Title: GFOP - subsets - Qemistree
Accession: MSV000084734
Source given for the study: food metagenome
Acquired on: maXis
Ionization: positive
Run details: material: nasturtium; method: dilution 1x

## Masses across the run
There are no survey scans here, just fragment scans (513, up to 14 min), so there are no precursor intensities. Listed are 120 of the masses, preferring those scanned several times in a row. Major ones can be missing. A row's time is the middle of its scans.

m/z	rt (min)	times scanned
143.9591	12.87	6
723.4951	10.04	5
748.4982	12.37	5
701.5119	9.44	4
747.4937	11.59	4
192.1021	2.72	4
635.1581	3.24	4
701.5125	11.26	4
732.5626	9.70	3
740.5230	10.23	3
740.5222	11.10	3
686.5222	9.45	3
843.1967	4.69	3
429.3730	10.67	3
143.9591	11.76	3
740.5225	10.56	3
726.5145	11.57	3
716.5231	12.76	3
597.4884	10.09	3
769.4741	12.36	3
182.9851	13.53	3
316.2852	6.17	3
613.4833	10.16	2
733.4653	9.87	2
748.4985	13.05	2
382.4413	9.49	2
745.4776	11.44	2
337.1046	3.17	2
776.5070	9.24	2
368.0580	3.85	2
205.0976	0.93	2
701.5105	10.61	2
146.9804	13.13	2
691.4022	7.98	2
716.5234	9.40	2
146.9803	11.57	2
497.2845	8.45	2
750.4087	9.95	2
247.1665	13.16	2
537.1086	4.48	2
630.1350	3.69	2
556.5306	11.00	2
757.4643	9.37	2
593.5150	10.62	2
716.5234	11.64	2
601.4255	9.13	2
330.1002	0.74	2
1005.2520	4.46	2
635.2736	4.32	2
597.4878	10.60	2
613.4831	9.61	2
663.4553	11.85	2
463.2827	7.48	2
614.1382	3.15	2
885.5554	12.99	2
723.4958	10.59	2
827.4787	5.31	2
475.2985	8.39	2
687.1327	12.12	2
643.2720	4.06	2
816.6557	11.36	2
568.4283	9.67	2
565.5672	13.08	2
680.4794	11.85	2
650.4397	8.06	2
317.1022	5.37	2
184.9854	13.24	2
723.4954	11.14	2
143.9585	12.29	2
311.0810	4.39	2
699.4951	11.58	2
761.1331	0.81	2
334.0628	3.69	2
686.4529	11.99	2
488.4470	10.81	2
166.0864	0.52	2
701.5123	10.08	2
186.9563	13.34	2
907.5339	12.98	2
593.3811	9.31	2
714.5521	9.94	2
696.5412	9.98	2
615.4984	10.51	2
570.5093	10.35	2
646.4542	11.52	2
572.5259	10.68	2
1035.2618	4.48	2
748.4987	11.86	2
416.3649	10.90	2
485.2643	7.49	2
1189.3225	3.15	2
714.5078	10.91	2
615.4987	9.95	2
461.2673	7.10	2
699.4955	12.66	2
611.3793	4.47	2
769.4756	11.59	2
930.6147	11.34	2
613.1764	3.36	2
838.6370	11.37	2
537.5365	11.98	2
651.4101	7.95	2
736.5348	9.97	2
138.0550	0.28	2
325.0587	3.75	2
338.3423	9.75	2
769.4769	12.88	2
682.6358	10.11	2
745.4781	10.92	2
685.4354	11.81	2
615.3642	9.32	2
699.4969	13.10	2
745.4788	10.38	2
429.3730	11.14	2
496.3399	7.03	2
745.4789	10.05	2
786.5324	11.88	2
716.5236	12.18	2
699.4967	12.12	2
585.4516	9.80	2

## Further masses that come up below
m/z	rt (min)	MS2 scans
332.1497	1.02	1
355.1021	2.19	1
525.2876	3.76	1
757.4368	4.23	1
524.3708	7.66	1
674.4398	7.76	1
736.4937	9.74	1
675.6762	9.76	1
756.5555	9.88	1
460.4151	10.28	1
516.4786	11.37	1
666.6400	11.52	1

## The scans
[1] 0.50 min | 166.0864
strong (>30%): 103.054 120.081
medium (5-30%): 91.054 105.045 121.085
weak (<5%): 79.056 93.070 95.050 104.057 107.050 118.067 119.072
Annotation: [M+H]+ of Phenylalanine (C9H11NO2); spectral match. C(c1ccccc1)C(N)C(=O)O. Compound class: Organic acids and derivatives > Carboxylic acids and derivatives.
Annotated peaks: 91.054: C7H7+ benzyl/tropylium | 93.070: C7H9+ | 95.050: C6H7O+ | 103.054: C8H7+ | 120.081: C8H10N+ phenylalanine immonium

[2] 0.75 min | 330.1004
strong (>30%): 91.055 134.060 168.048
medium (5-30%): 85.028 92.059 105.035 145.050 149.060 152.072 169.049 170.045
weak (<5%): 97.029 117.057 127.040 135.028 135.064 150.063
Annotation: Tentatively Desulfobenzylglucosinolate, OCC1OC(SC(Cc2ccccc2)=NO)C(O)C(O)C1O (C14H19NO6S, [M+H]+). Likely class: Organooxygen compounds.
Structure candidates for C14H19NO6S [M+H]+, most likely first: Desulfobenzylglucosinolate, OCC1OC(SC(Cc2ccccc2)=NO)C(O)C(O)C1O, p=0.54 | something else, p=0.46
Annotated peaks: 85.028: C4H5O2+ | 91.055: C7H7+ | 105.035: C7H5O+ | 127.040: C6H7O3+ | 134.060: C8H8NO+ | 145.050: C6H9O4+ | 149.060: C9H9O2+ | 168.048: C8H10NOS+ | 170.045: C7H8NO4+

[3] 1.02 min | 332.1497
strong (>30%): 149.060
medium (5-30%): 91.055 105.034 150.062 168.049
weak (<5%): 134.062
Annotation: Likely Diethylene glycol dibenzoate, O=C(OCCOCCOC(=O)c1ccccc1)c1ccccc1 or a close isomer (C18H18O5, [M+NH4]+). Likely class: Benzene and substituted derivatives.
Structure candidates for C18H18O5 [M+NH4]+, most likely first: Diethylene glycol dibenzoate, O=C(OCCOCCOC(=O)c1ccccc1)c1ccccc1, p=0.48 | something else, p=0.52
Annotated peaks: 91.055: C7H7+ | 105.034: C7H5O+ | 149.060: C9H9O2+

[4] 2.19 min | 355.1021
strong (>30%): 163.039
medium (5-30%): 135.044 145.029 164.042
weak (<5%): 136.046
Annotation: [M+H]+ of C16H18O9, probably Chlorogenic Acid, O=C(C=Cc1ccc(O)c(O)c1)OC1CC(O)(C(=O)O)CC(O)C1O. Likely class: Cinnamic acids and derivatives.
Structure candidates for C16H18O9 [M+H]+, most likely first: Chlorogenic Acid, O=C(C=Cc1ccc(O)c(O)c1)OC1CC(O)(C(=O)O)CC(O)C1O, p=0.87 | Cryptochlorogenic acid, O=C(C=Cc1ccc(O)c(O)c1)OC1C(O)CC(O)(C(=O)O)CC1O, p=0.04 | something else, p=0.09
Annotated peaks: 135.044: C8H7O2+ | 145.029: C9H5O2+ | 163.039: C9H7O3+ caffeoyl acylium

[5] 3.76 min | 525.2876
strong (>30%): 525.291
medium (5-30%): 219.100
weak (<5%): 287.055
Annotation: Tentatively undecaethylene glycol, OCCOCCOCCOCCOCCOCCOCCOCCOCCOCCOCCO (C22H46O12, [M+Na]+). This ion alone may not settle the call.

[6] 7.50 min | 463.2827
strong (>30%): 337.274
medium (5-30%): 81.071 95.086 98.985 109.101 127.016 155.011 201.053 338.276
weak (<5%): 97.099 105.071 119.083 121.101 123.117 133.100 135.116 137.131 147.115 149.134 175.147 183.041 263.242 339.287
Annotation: [M+H]+ of C23H43O7P; a weak lead is CCCCCC=CCC=CCCCCCCCC(=O)OCC(O)COP(=O)(O)OCC or something close to it. Likely class: Glycerophospholipids.
Structure candidates for C23H43O7P [M+H]+, most likely first: CCCCCC=CCC=CCCCCCCCC(=O)OCC(O)COP(=O)(O)OCC, p=0.41 | CCCCCC=CCC=CCCCCCCCC(=O)OC(CO)COP(=O)(O)OCC (in silico), p=0.05 | something else, p=0.54
Annotated peaks: 95.086: C7H11+ | 98.985: H4O4P+ | 109.101: C8H13+ | 123.117: C9H15+ | 127.016: C2H8O4P+ | 155.011: C3H8O5P+ | 201.053: C5H14O6P+ | 337.274: C21H37O3+

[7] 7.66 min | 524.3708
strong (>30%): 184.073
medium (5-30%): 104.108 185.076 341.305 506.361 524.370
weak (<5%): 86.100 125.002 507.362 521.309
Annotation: Fragments are those of a lysophosphatidylcholine. Mass fits LPC 18:0, C26H54NO7P, as [M+H]+. Branching and the place of the chain on the backbone are not determined.
Annotated peaks: 104.108: C5H14NO+ | 184.073: C5H15NO4P+ | 341.305: C21H41O3+ | 506.361: C26H53NO6P+ | 524.370: C26H55NO7P+ (precursor)

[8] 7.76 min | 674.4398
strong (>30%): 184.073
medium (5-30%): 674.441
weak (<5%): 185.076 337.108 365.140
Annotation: Likely the lipid PS O-29:3 (C35H64NO9P, [M+H]+).
Annotated peaks: 184.073: C5H15NO4P+ | 674.441: C35H65NO9P+ (precursor)

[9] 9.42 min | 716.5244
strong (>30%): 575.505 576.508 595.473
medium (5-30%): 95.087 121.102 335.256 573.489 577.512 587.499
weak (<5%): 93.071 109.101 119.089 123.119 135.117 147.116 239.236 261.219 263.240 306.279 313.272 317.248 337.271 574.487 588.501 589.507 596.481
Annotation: Lipid: PE 34:2 (C39H74NO8P, [M+H]+).
Annotated peaks: 93.071: C7H9+ | 121.102: C9H13+ | 239.236: C16H31O+ | 306.279: C20H36NO+ | 573.489: C37H65O4+ | 575.505: C37H67O4+ | 595.473: C35H66NO4P+•

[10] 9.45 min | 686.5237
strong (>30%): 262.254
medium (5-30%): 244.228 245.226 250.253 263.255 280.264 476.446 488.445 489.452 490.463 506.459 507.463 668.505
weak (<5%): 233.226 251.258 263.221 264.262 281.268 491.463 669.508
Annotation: A weak lead: HexCer 32:2;O3, C38H71NO9, [M+H]+.
Annotated peaks: 244.228: C14H30NO2+ | 245.226: C18H29+ | 250.253: C17H32N+ | 262.254: C18H32N+ | 280.264: C18H34NO+ | 476.446: C31H58NO2+ | 488.445: C32H58NO2+ | 489.452: C29H61O5+ | 490.463: C32H60NO2+ | 506.459: C32H60NO3+

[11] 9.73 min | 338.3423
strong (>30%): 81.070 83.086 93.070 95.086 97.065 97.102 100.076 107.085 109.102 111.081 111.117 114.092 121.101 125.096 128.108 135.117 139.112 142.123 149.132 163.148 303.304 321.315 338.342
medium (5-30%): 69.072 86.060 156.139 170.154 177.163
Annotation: Lipid FA 22:1 amide (C22H43NO, [M+H]+), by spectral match. The chain is known only by its carbons and double bonds. Belongs to fatty acid amide.
Annotated peaks: 81.070: C6H9+ | 83.086: C6H11+ | 86.060: C4H8NO+ | 93.070: C7H9+ | 95.086: C7H11+ | 97.065: C6H9O+ | 97.102: C7H13+ | 100.076: C5H10NO+ | 107.085: C8H11+ | 109.102: C8H13+ | 111.081: C7H11O+ | 111.117: C8H15+ | 114.092: C6H12NO+ | 121.101: C9H13+ | 125.096: C8H13O+ | 128.108: C7H14NO+ | 135.117: C10H15+ | 139.112: C9H15O+ | 142.123: C8H16NO+ | 149.132: C11H17+ | 156.139: C9H18NO+ | 163.148: C12H19+ | 170.154: C10H20NO+ | 177.163: C13H21+ | 303.304: C22H39+ | 321.315: C22H41O+ | 338.342: C22H44NO+ (precursor)

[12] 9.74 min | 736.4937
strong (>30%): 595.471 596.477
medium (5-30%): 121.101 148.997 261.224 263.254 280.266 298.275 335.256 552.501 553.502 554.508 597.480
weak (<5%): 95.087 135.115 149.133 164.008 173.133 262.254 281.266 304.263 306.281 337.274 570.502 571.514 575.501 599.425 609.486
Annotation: Lipid: PE 36:6 (C41H70NO8P, [M+H]+). Sum composition; the individual chains are not resolved.
Annotated peaks: 121.101: C9H13+ | 149.133: C11H17+ | 262.254: C18H32N+ | 298.275: C18H36NO2+ | 552.501: C34H66NO4+ | 609.486: C40H65O4+

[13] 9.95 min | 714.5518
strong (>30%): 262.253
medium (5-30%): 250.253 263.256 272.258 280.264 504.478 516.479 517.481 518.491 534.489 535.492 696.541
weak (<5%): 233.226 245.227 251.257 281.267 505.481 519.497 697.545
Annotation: A weak lead: HexCer 34:2;O3, C40H75NO9, [M+H]+.
Annotated peaks: 233.226: C17H29+ | 245.227: C18H29+ | 250.253: C17H32N+ | 262.253: C18H32N+ | 272.258: C16H34NO2+ | 280.264: C18H34NO+ | 504.478: C33H62NO2+ | 516.479: C34H62NO2+ | 534.489: C34H64NO3+ | 696.541: C40H74NO8+

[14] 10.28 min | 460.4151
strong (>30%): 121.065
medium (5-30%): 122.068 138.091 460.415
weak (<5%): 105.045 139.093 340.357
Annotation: Likely N-Docosanoyltyramine, CCCCCCCCCCCCCCCCCCCCCC(=O)NCCc1ccc(O)cc1 or a close isomer (C30H53NO2, [M+H]+). Likely class: Phenols.
Structure candidates for C30H53NO2 [M+H]+, most likely first: N-Docosanoyltyramine, CCCCCCCCCCCCCCCCCCCCCC(=O)NCCc1ccc(O)cc1, p=0.50 | something else, p=0.50
Annotated peaks: 121.065: C8H9O+ | 138.091: C8H12NO+ | 460.415: C30H54NO2+ (precursor)

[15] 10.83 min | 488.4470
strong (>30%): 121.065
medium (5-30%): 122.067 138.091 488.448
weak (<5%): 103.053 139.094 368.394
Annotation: Neutral formula C32H57NO2 ([M+H]+); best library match N-Tetracosanoyltyramine, SMILES C(CCCCCCCCCC)CCCCCCCCCCCCC(=O)NCCc1ccc(O)cc1. Chain isomers are possible. Class: Benzenoids / Phenols.
Annotated peaks: 121.065: C8H9O+ | 138.091: C8H12NO+ | 488.448: C32H58NO2+ (precursor)

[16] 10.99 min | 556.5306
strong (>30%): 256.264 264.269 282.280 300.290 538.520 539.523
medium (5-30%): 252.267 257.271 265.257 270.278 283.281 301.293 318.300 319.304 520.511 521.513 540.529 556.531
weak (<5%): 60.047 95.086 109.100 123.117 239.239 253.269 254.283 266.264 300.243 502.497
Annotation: Likely the lipid Cer 34:0;O3 (C34H69NO4, [M+H]+).
Annotated peaks: 95.086: C7H11+ | 256.264: C16H34NO+ | 264.269: C18H34N+ | 282.280: C18H36NO+ | 300.290: C18H38NO2+ | 318.300: C18H40NO3+ | 520.511: C34H66NO2+ | 538.520: C34H68NO3+ | 556.531: C34H70NO4+ (precursor)

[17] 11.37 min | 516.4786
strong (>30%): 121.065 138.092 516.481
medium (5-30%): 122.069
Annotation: [M+H]+ of C34H61NO2; a weak lead is N-[2-(4-hydroxyphenyl)ethyl]hexacosanamide, CCCCCCCCCCCCCCCCCCCCCCCCCC(=O)NCCc1ccc(O)cc1 or something close to it. Likely class: Phenols.
Annotated peaks: 121.065: C8H9O+ | 138.092: C8H12NO+ | 516.481: C34H62NO2+ (precursor)

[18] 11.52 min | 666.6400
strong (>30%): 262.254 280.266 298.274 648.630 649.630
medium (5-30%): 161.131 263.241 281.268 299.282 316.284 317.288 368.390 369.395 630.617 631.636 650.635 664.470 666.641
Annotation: A weak lead: Cer 42:1;O3, C42H83NO4, [M+H]+.
Annotated peaks: 298.274: C18H36NO2+ | 316.284: C18H38NO3+ | 368.390: C24H50NO+ | 630.617: C42H80NO2+ | 648.630: C42H82NO3+ | 666.641: C42H84NO4+ (precursor)

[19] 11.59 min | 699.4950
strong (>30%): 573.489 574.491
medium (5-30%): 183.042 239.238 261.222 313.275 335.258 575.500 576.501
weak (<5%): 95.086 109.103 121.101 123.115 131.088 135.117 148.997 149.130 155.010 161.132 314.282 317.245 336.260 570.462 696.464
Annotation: [M+H]+ of C39H71O8P; a weak lead is CCC=CCC=CCC=CCCCCCCCC(=O)OC(COC(=O)CCCCCCCCCCCCCCC)COP(=O)(O)OCC or something close to it. Likely class: Glycerophospholipids.
Annotated peaks: 121.101: C9H13+ | 183.042: C5H12O5P+ | 239.238: C16H31O+ | 261.222: C18H29O+ | 313.275: C19H37O3+ | 335.258: C21H35O3+ | 573.489: C37H65O4+

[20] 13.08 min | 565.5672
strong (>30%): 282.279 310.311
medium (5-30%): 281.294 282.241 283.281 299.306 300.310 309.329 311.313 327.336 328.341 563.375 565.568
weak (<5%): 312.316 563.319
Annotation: [M+H]+ of C36H72N2O2; a weak lead is N-[2-(hexadecanoylamino)ethyl]octadecanamide, CCCCCCCCCCCCCCCCCC(=O)NCCNC(=O)CCCCCCCCCCCCCCC or something close to it. Likely class: Fatty Acyls.
Annotated peaks: 282.279: C18H36NO+ | 299.306: C18H39N2O+ | 310.311: C20H40NO+ | 327.336: C20H43N2O+ | 565.568: C36H73N2O2+ (precursor)

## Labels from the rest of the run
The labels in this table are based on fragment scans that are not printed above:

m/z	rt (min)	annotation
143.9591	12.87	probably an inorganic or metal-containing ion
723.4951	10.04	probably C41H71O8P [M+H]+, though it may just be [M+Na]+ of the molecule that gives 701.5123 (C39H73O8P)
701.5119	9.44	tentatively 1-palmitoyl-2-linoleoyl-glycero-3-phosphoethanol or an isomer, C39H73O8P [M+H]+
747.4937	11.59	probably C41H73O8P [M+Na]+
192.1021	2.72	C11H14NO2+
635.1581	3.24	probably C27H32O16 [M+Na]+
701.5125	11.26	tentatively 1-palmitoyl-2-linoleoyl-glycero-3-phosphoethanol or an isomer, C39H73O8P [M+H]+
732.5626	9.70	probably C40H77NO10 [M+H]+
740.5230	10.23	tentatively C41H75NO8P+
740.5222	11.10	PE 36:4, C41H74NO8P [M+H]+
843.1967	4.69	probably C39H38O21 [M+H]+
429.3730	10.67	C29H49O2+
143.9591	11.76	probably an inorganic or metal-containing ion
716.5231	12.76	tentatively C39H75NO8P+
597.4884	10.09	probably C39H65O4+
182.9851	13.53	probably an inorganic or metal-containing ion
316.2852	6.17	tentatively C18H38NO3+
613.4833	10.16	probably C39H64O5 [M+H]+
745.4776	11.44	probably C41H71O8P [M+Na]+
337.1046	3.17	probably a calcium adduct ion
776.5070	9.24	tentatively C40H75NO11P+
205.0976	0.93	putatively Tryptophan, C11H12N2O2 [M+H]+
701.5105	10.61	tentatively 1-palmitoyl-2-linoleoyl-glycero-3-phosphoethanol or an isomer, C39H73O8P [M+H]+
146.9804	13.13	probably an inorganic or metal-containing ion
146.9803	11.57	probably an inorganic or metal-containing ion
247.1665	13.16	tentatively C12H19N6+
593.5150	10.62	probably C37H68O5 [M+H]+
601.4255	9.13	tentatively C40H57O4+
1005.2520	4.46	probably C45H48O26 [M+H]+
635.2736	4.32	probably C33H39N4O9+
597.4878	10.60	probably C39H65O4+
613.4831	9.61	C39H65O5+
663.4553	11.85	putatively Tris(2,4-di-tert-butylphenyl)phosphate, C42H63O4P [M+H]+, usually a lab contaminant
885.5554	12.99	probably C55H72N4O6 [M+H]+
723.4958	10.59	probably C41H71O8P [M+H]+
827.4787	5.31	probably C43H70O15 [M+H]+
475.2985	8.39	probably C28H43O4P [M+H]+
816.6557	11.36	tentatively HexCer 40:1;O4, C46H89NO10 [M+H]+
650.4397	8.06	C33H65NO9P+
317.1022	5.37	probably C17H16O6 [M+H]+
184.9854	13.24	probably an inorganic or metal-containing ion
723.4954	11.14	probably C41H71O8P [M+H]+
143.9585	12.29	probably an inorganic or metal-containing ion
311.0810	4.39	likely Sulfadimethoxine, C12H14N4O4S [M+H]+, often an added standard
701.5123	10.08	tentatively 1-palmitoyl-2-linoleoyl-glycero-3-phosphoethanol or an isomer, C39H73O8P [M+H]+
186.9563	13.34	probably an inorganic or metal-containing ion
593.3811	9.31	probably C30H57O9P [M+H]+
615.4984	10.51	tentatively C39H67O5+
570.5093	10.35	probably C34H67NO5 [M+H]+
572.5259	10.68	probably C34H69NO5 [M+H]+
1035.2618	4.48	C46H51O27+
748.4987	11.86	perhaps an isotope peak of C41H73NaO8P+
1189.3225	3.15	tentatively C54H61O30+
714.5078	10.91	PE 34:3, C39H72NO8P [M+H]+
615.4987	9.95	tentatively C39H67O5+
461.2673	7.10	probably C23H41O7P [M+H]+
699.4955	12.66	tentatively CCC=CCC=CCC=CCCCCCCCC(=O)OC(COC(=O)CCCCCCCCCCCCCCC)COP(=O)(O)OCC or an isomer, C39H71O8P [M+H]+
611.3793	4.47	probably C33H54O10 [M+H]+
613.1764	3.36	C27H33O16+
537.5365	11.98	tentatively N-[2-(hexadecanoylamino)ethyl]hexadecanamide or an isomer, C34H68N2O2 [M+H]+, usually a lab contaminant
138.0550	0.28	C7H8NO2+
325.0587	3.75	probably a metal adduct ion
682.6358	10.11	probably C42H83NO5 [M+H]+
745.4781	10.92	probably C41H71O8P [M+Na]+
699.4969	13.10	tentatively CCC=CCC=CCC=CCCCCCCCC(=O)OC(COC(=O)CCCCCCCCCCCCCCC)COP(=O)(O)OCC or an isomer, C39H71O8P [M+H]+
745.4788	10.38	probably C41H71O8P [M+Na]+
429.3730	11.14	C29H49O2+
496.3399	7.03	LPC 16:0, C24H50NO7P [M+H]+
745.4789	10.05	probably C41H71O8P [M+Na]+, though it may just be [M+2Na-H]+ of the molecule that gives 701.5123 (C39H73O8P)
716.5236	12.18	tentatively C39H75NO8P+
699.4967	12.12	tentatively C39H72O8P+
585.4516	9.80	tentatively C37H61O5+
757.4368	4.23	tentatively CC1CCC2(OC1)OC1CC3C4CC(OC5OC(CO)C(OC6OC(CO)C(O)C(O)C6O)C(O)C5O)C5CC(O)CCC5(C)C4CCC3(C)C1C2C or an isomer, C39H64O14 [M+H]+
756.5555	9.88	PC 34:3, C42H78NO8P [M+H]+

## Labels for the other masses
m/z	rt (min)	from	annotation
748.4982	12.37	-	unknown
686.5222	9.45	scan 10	tentatively HexCer 32:2;O3, C38H71NO9 [M+H]+
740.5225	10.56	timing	probably [M+NH4]+ of the molecule that gives 723.4958 (C41H71O8P)
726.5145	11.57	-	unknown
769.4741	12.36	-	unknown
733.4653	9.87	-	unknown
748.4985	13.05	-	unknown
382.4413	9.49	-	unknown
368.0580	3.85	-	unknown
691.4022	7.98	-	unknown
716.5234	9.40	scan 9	PE 34:2, C39H74NO8P [M+H]+
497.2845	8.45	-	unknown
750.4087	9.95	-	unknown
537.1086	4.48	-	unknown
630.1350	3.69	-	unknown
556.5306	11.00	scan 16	likely Cer 34:0;O3, C34H69NO4 [M+H]+
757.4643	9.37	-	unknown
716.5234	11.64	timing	probably [M+NH4]+ of the molecule that gives 699.4951 (C39H71O8P)
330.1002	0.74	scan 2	tentatively Desulfobenzylglucosinolate, C14H19NO6S [M+H]+
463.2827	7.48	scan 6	tentatively CCCCCC=CCC=CCCCCCCCC(=O)OCC(O)COP(=O)(O)OCC or an isomer, C23H43O7P [M+H]+
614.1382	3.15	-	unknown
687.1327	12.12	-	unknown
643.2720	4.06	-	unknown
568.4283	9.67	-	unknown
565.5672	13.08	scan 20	tentatively N-[2-(hexadecanoylamino)ethyl]octadecanamide or an isomer, C36H72N2O2 [M+H]+, usually a lab contaminant
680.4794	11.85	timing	probably [M+NH4]+ of the molecule that gives 663.4553 (putatively Tris(2,4-di-tert-butylphenyl)phosphate), usually a lab contaminant
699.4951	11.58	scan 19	tentatively CCC=CCC=CCC=CCCCCCCCC(=O)OC(COC(=O)CCCCCCCCCCCCCCC)COP(=O)(O)OCC or an isomer, C39H71O8P [M+H]+
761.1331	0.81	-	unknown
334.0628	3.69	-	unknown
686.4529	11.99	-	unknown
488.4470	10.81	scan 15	putatively N-Tetracosanoyltyramine or an isomer, C32H57NO2 [M+H]+
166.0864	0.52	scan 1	putatively Phenylalanine, C9H11NO2 [M+H]+
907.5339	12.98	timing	probably [M+Na]+ of the molecule that gives 885.5554 (C55H72N4O6)
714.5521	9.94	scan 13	tentatively HexCer 34:2;O3, C40H75NO9 [M+H]+
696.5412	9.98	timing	probably [M+H-H2O]+ of the molecule that gives 714.5521 (tentatively HexCer 34:2;O3)
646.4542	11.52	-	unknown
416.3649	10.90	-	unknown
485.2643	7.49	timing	probably [M+Na]+ of the molecule that gives 463.2827 (tentatively CCCCCC=CCC=CCCCCCCCC(=O)OCC(O)COP(=O)(O)OCC or an isomer)
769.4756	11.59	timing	probably [M+2Na-H]+ of the molecule that gives 747.4937 (C41H73O8P)
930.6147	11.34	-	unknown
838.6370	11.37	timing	probably [M+Na]+ of the molecule that gives 816.6557 (tentatively HexCer 40:1;O4)
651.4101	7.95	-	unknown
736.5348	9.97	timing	probably [M+Na]+ of the molecule that gives 714.5521 (tentatively HexCer 34:2;O3)
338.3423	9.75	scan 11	putatively FA 22:1 amide, C22H43NO [M+H]+, usually a lab contaminant
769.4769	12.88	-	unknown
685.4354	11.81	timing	probably [M+Na]+ of the molecule that gives 663.4553 (putatively Tris(2,4-di-tert-butylphenyl)phosphate), usually a lab contaminant
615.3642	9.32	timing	probably [M+Na]+ of the molecule that gives 593.3811 (C30H57O9P)
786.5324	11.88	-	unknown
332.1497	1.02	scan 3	likely Diethylene glycol dibenzoate or an isomer, C18H18O5 [M+NH4]+, usually a lab contaminant
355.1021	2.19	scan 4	likely Chlorogenic Acid, C16H18O9 [M+H]+
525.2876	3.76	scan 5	tentatively undecaethylene glycol, C22H46O12 [M+Na]+, usually a lab contaminant
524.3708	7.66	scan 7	LPC 18:0, C26H54NO7P [M+H]+
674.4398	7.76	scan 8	likely PS O-29:3, C35H64NO9P [M+H]+
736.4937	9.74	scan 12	PE 36:6, C41H70NO8P [M+H]+
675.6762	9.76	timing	probably [2M+H]+ of the molecule that gives 338.3423 (putatively FA 22:1 amide), usually a lab contaminant
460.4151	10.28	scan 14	likely N-Docosanoyltyramine or an isomer, C30H53NO2 [M+H]+
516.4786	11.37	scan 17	tentatively N-[2-(4-hydroxyphenyl)ethyl]hexacosanamide or an isomer, C34H61NO2 [M+H]+
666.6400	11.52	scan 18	tentatively Cer 42:1;O3, C42H83NO4 [M+H]+

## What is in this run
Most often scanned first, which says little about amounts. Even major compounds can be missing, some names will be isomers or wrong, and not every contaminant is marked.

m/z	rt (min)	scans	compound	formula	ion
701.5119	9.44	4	tentatively 1-palmitoyl-2-linoleoyl-glycero-3-phosphoethanol or an isomer	C39H73O8P	[M+H]+
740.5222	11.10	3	PE 36:4	C41H74NO8P	[M+H]+
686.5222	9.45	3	tentatively HexCer 32:2;O3	C38H71NO9	[M+H]+
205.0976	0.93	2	putatively Tryptophan	C11H12N2O2	[M+H]+
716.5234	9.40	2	PE 34:2	C39H74NO8P	[M+H]+
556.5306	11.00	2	likely Cer 34:0;O3	C34H69NO4	[M+H]+
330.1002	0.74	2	tentatively Desulfobenzylglucosinolate	C14H19NO6S	[M+H]+
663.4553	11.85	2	putatively Tris(2,4-di-tert-butylphenyl)phosphate, usually a lab contaminant	C42H63O4P	[M+H]+
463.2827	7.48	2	tentatively CCCCCC=CCC=CCCCCCCCC(=O)OCC(O)COP(=O)(O)OCC or an isomer	C23H43O7P	[M+H]+
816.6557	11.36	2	tentatively HexCer 40:1;O4	C46H89NO10	[M+H]+
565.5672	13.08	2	tentatively N-[2-(hexadecanoylamino)ethyl]octadecanamide or an isomer, usually a lab contaminant	C36H72N2O2	[M+H]+
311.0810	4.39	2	likely Sulfadimethoxine, often an added standard	C12H14N4O4S	[M+H]+
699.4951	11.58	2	tentatively CCC=CCC=CCC=CCCCCCCCC(=O)OC(COC(=O)CCCCCCCCCCCCCCC)COP(=O)(O)OCC or an isomer	C39H71O8P	[M+H]+
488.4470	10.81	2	putatively N-Tetracosanoyltyramine or an isomer	C32H57NO2	[M+H]+
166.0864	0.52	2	putatively Phenylalanine	C9H11NO2	[M+H]+
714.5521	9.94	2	tentatively HexCer 34:2;O3	C40H75NO9	[M+H]+
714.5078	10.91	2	PE 34:3	C39H72NO8P	[M+H]+
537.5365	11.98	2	tentatively N-[2-(hexadecanoylamino)ethyl]hexadecanamide or an isomer, usually a lab contaminant	C34H68N2O2	[M+H]+
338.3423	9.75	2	putatively FA 22:1 amide, usually a lab contaminant	C22H43NO	[M+H]+
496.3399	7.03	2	LPC 16:0	C24H50NO7P	[M+H]+
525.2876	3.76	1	tentatively undecaethylene glycol, usually a lab contaminant	C22H46O12	[M+Na]+
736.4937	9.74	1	PE 36:6	C41H70NO8P	[M+H]+
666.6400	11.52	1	tentatively Cer 42:1;O3	C42H83NO4	[M+H]+
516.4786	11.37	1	tentatively N-[2-(4-hydroxyphenyl)ethyl]hexacosanamide or an isomer	C34H61NO2	[M+H]+
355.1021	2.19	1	likely Chlorogenic Acid	C16H18O9	[M+H]+
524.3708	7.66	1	LPC 18:0	C26H54NO7P	[M+H]+
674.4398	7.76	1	likely PS O-29:3	C35H64NO9P	[M+H]+
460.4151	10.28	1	likely N-Docosanoyltyramine or an isomer	C30H53NO2	[M+H]+
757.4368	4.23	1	tentatively CC1CCC2(OC1)OC1CC3C4CC(OC5OC(CO)C(OC6OC(CO)C(O)C(O)C6O)C(O)C5O)C5CC(O)CCC5(C)C4CCC3(C)C1C2C or an isomer	C39H64O14	[M+H]+
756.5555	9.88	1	PC 34:3	C42H78NO8P	[M+H]+
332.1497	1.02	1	likely Diethylene glycol dibenzoate or an isomer, usually a lab contaminant	C18H18O5	[M+NH4]+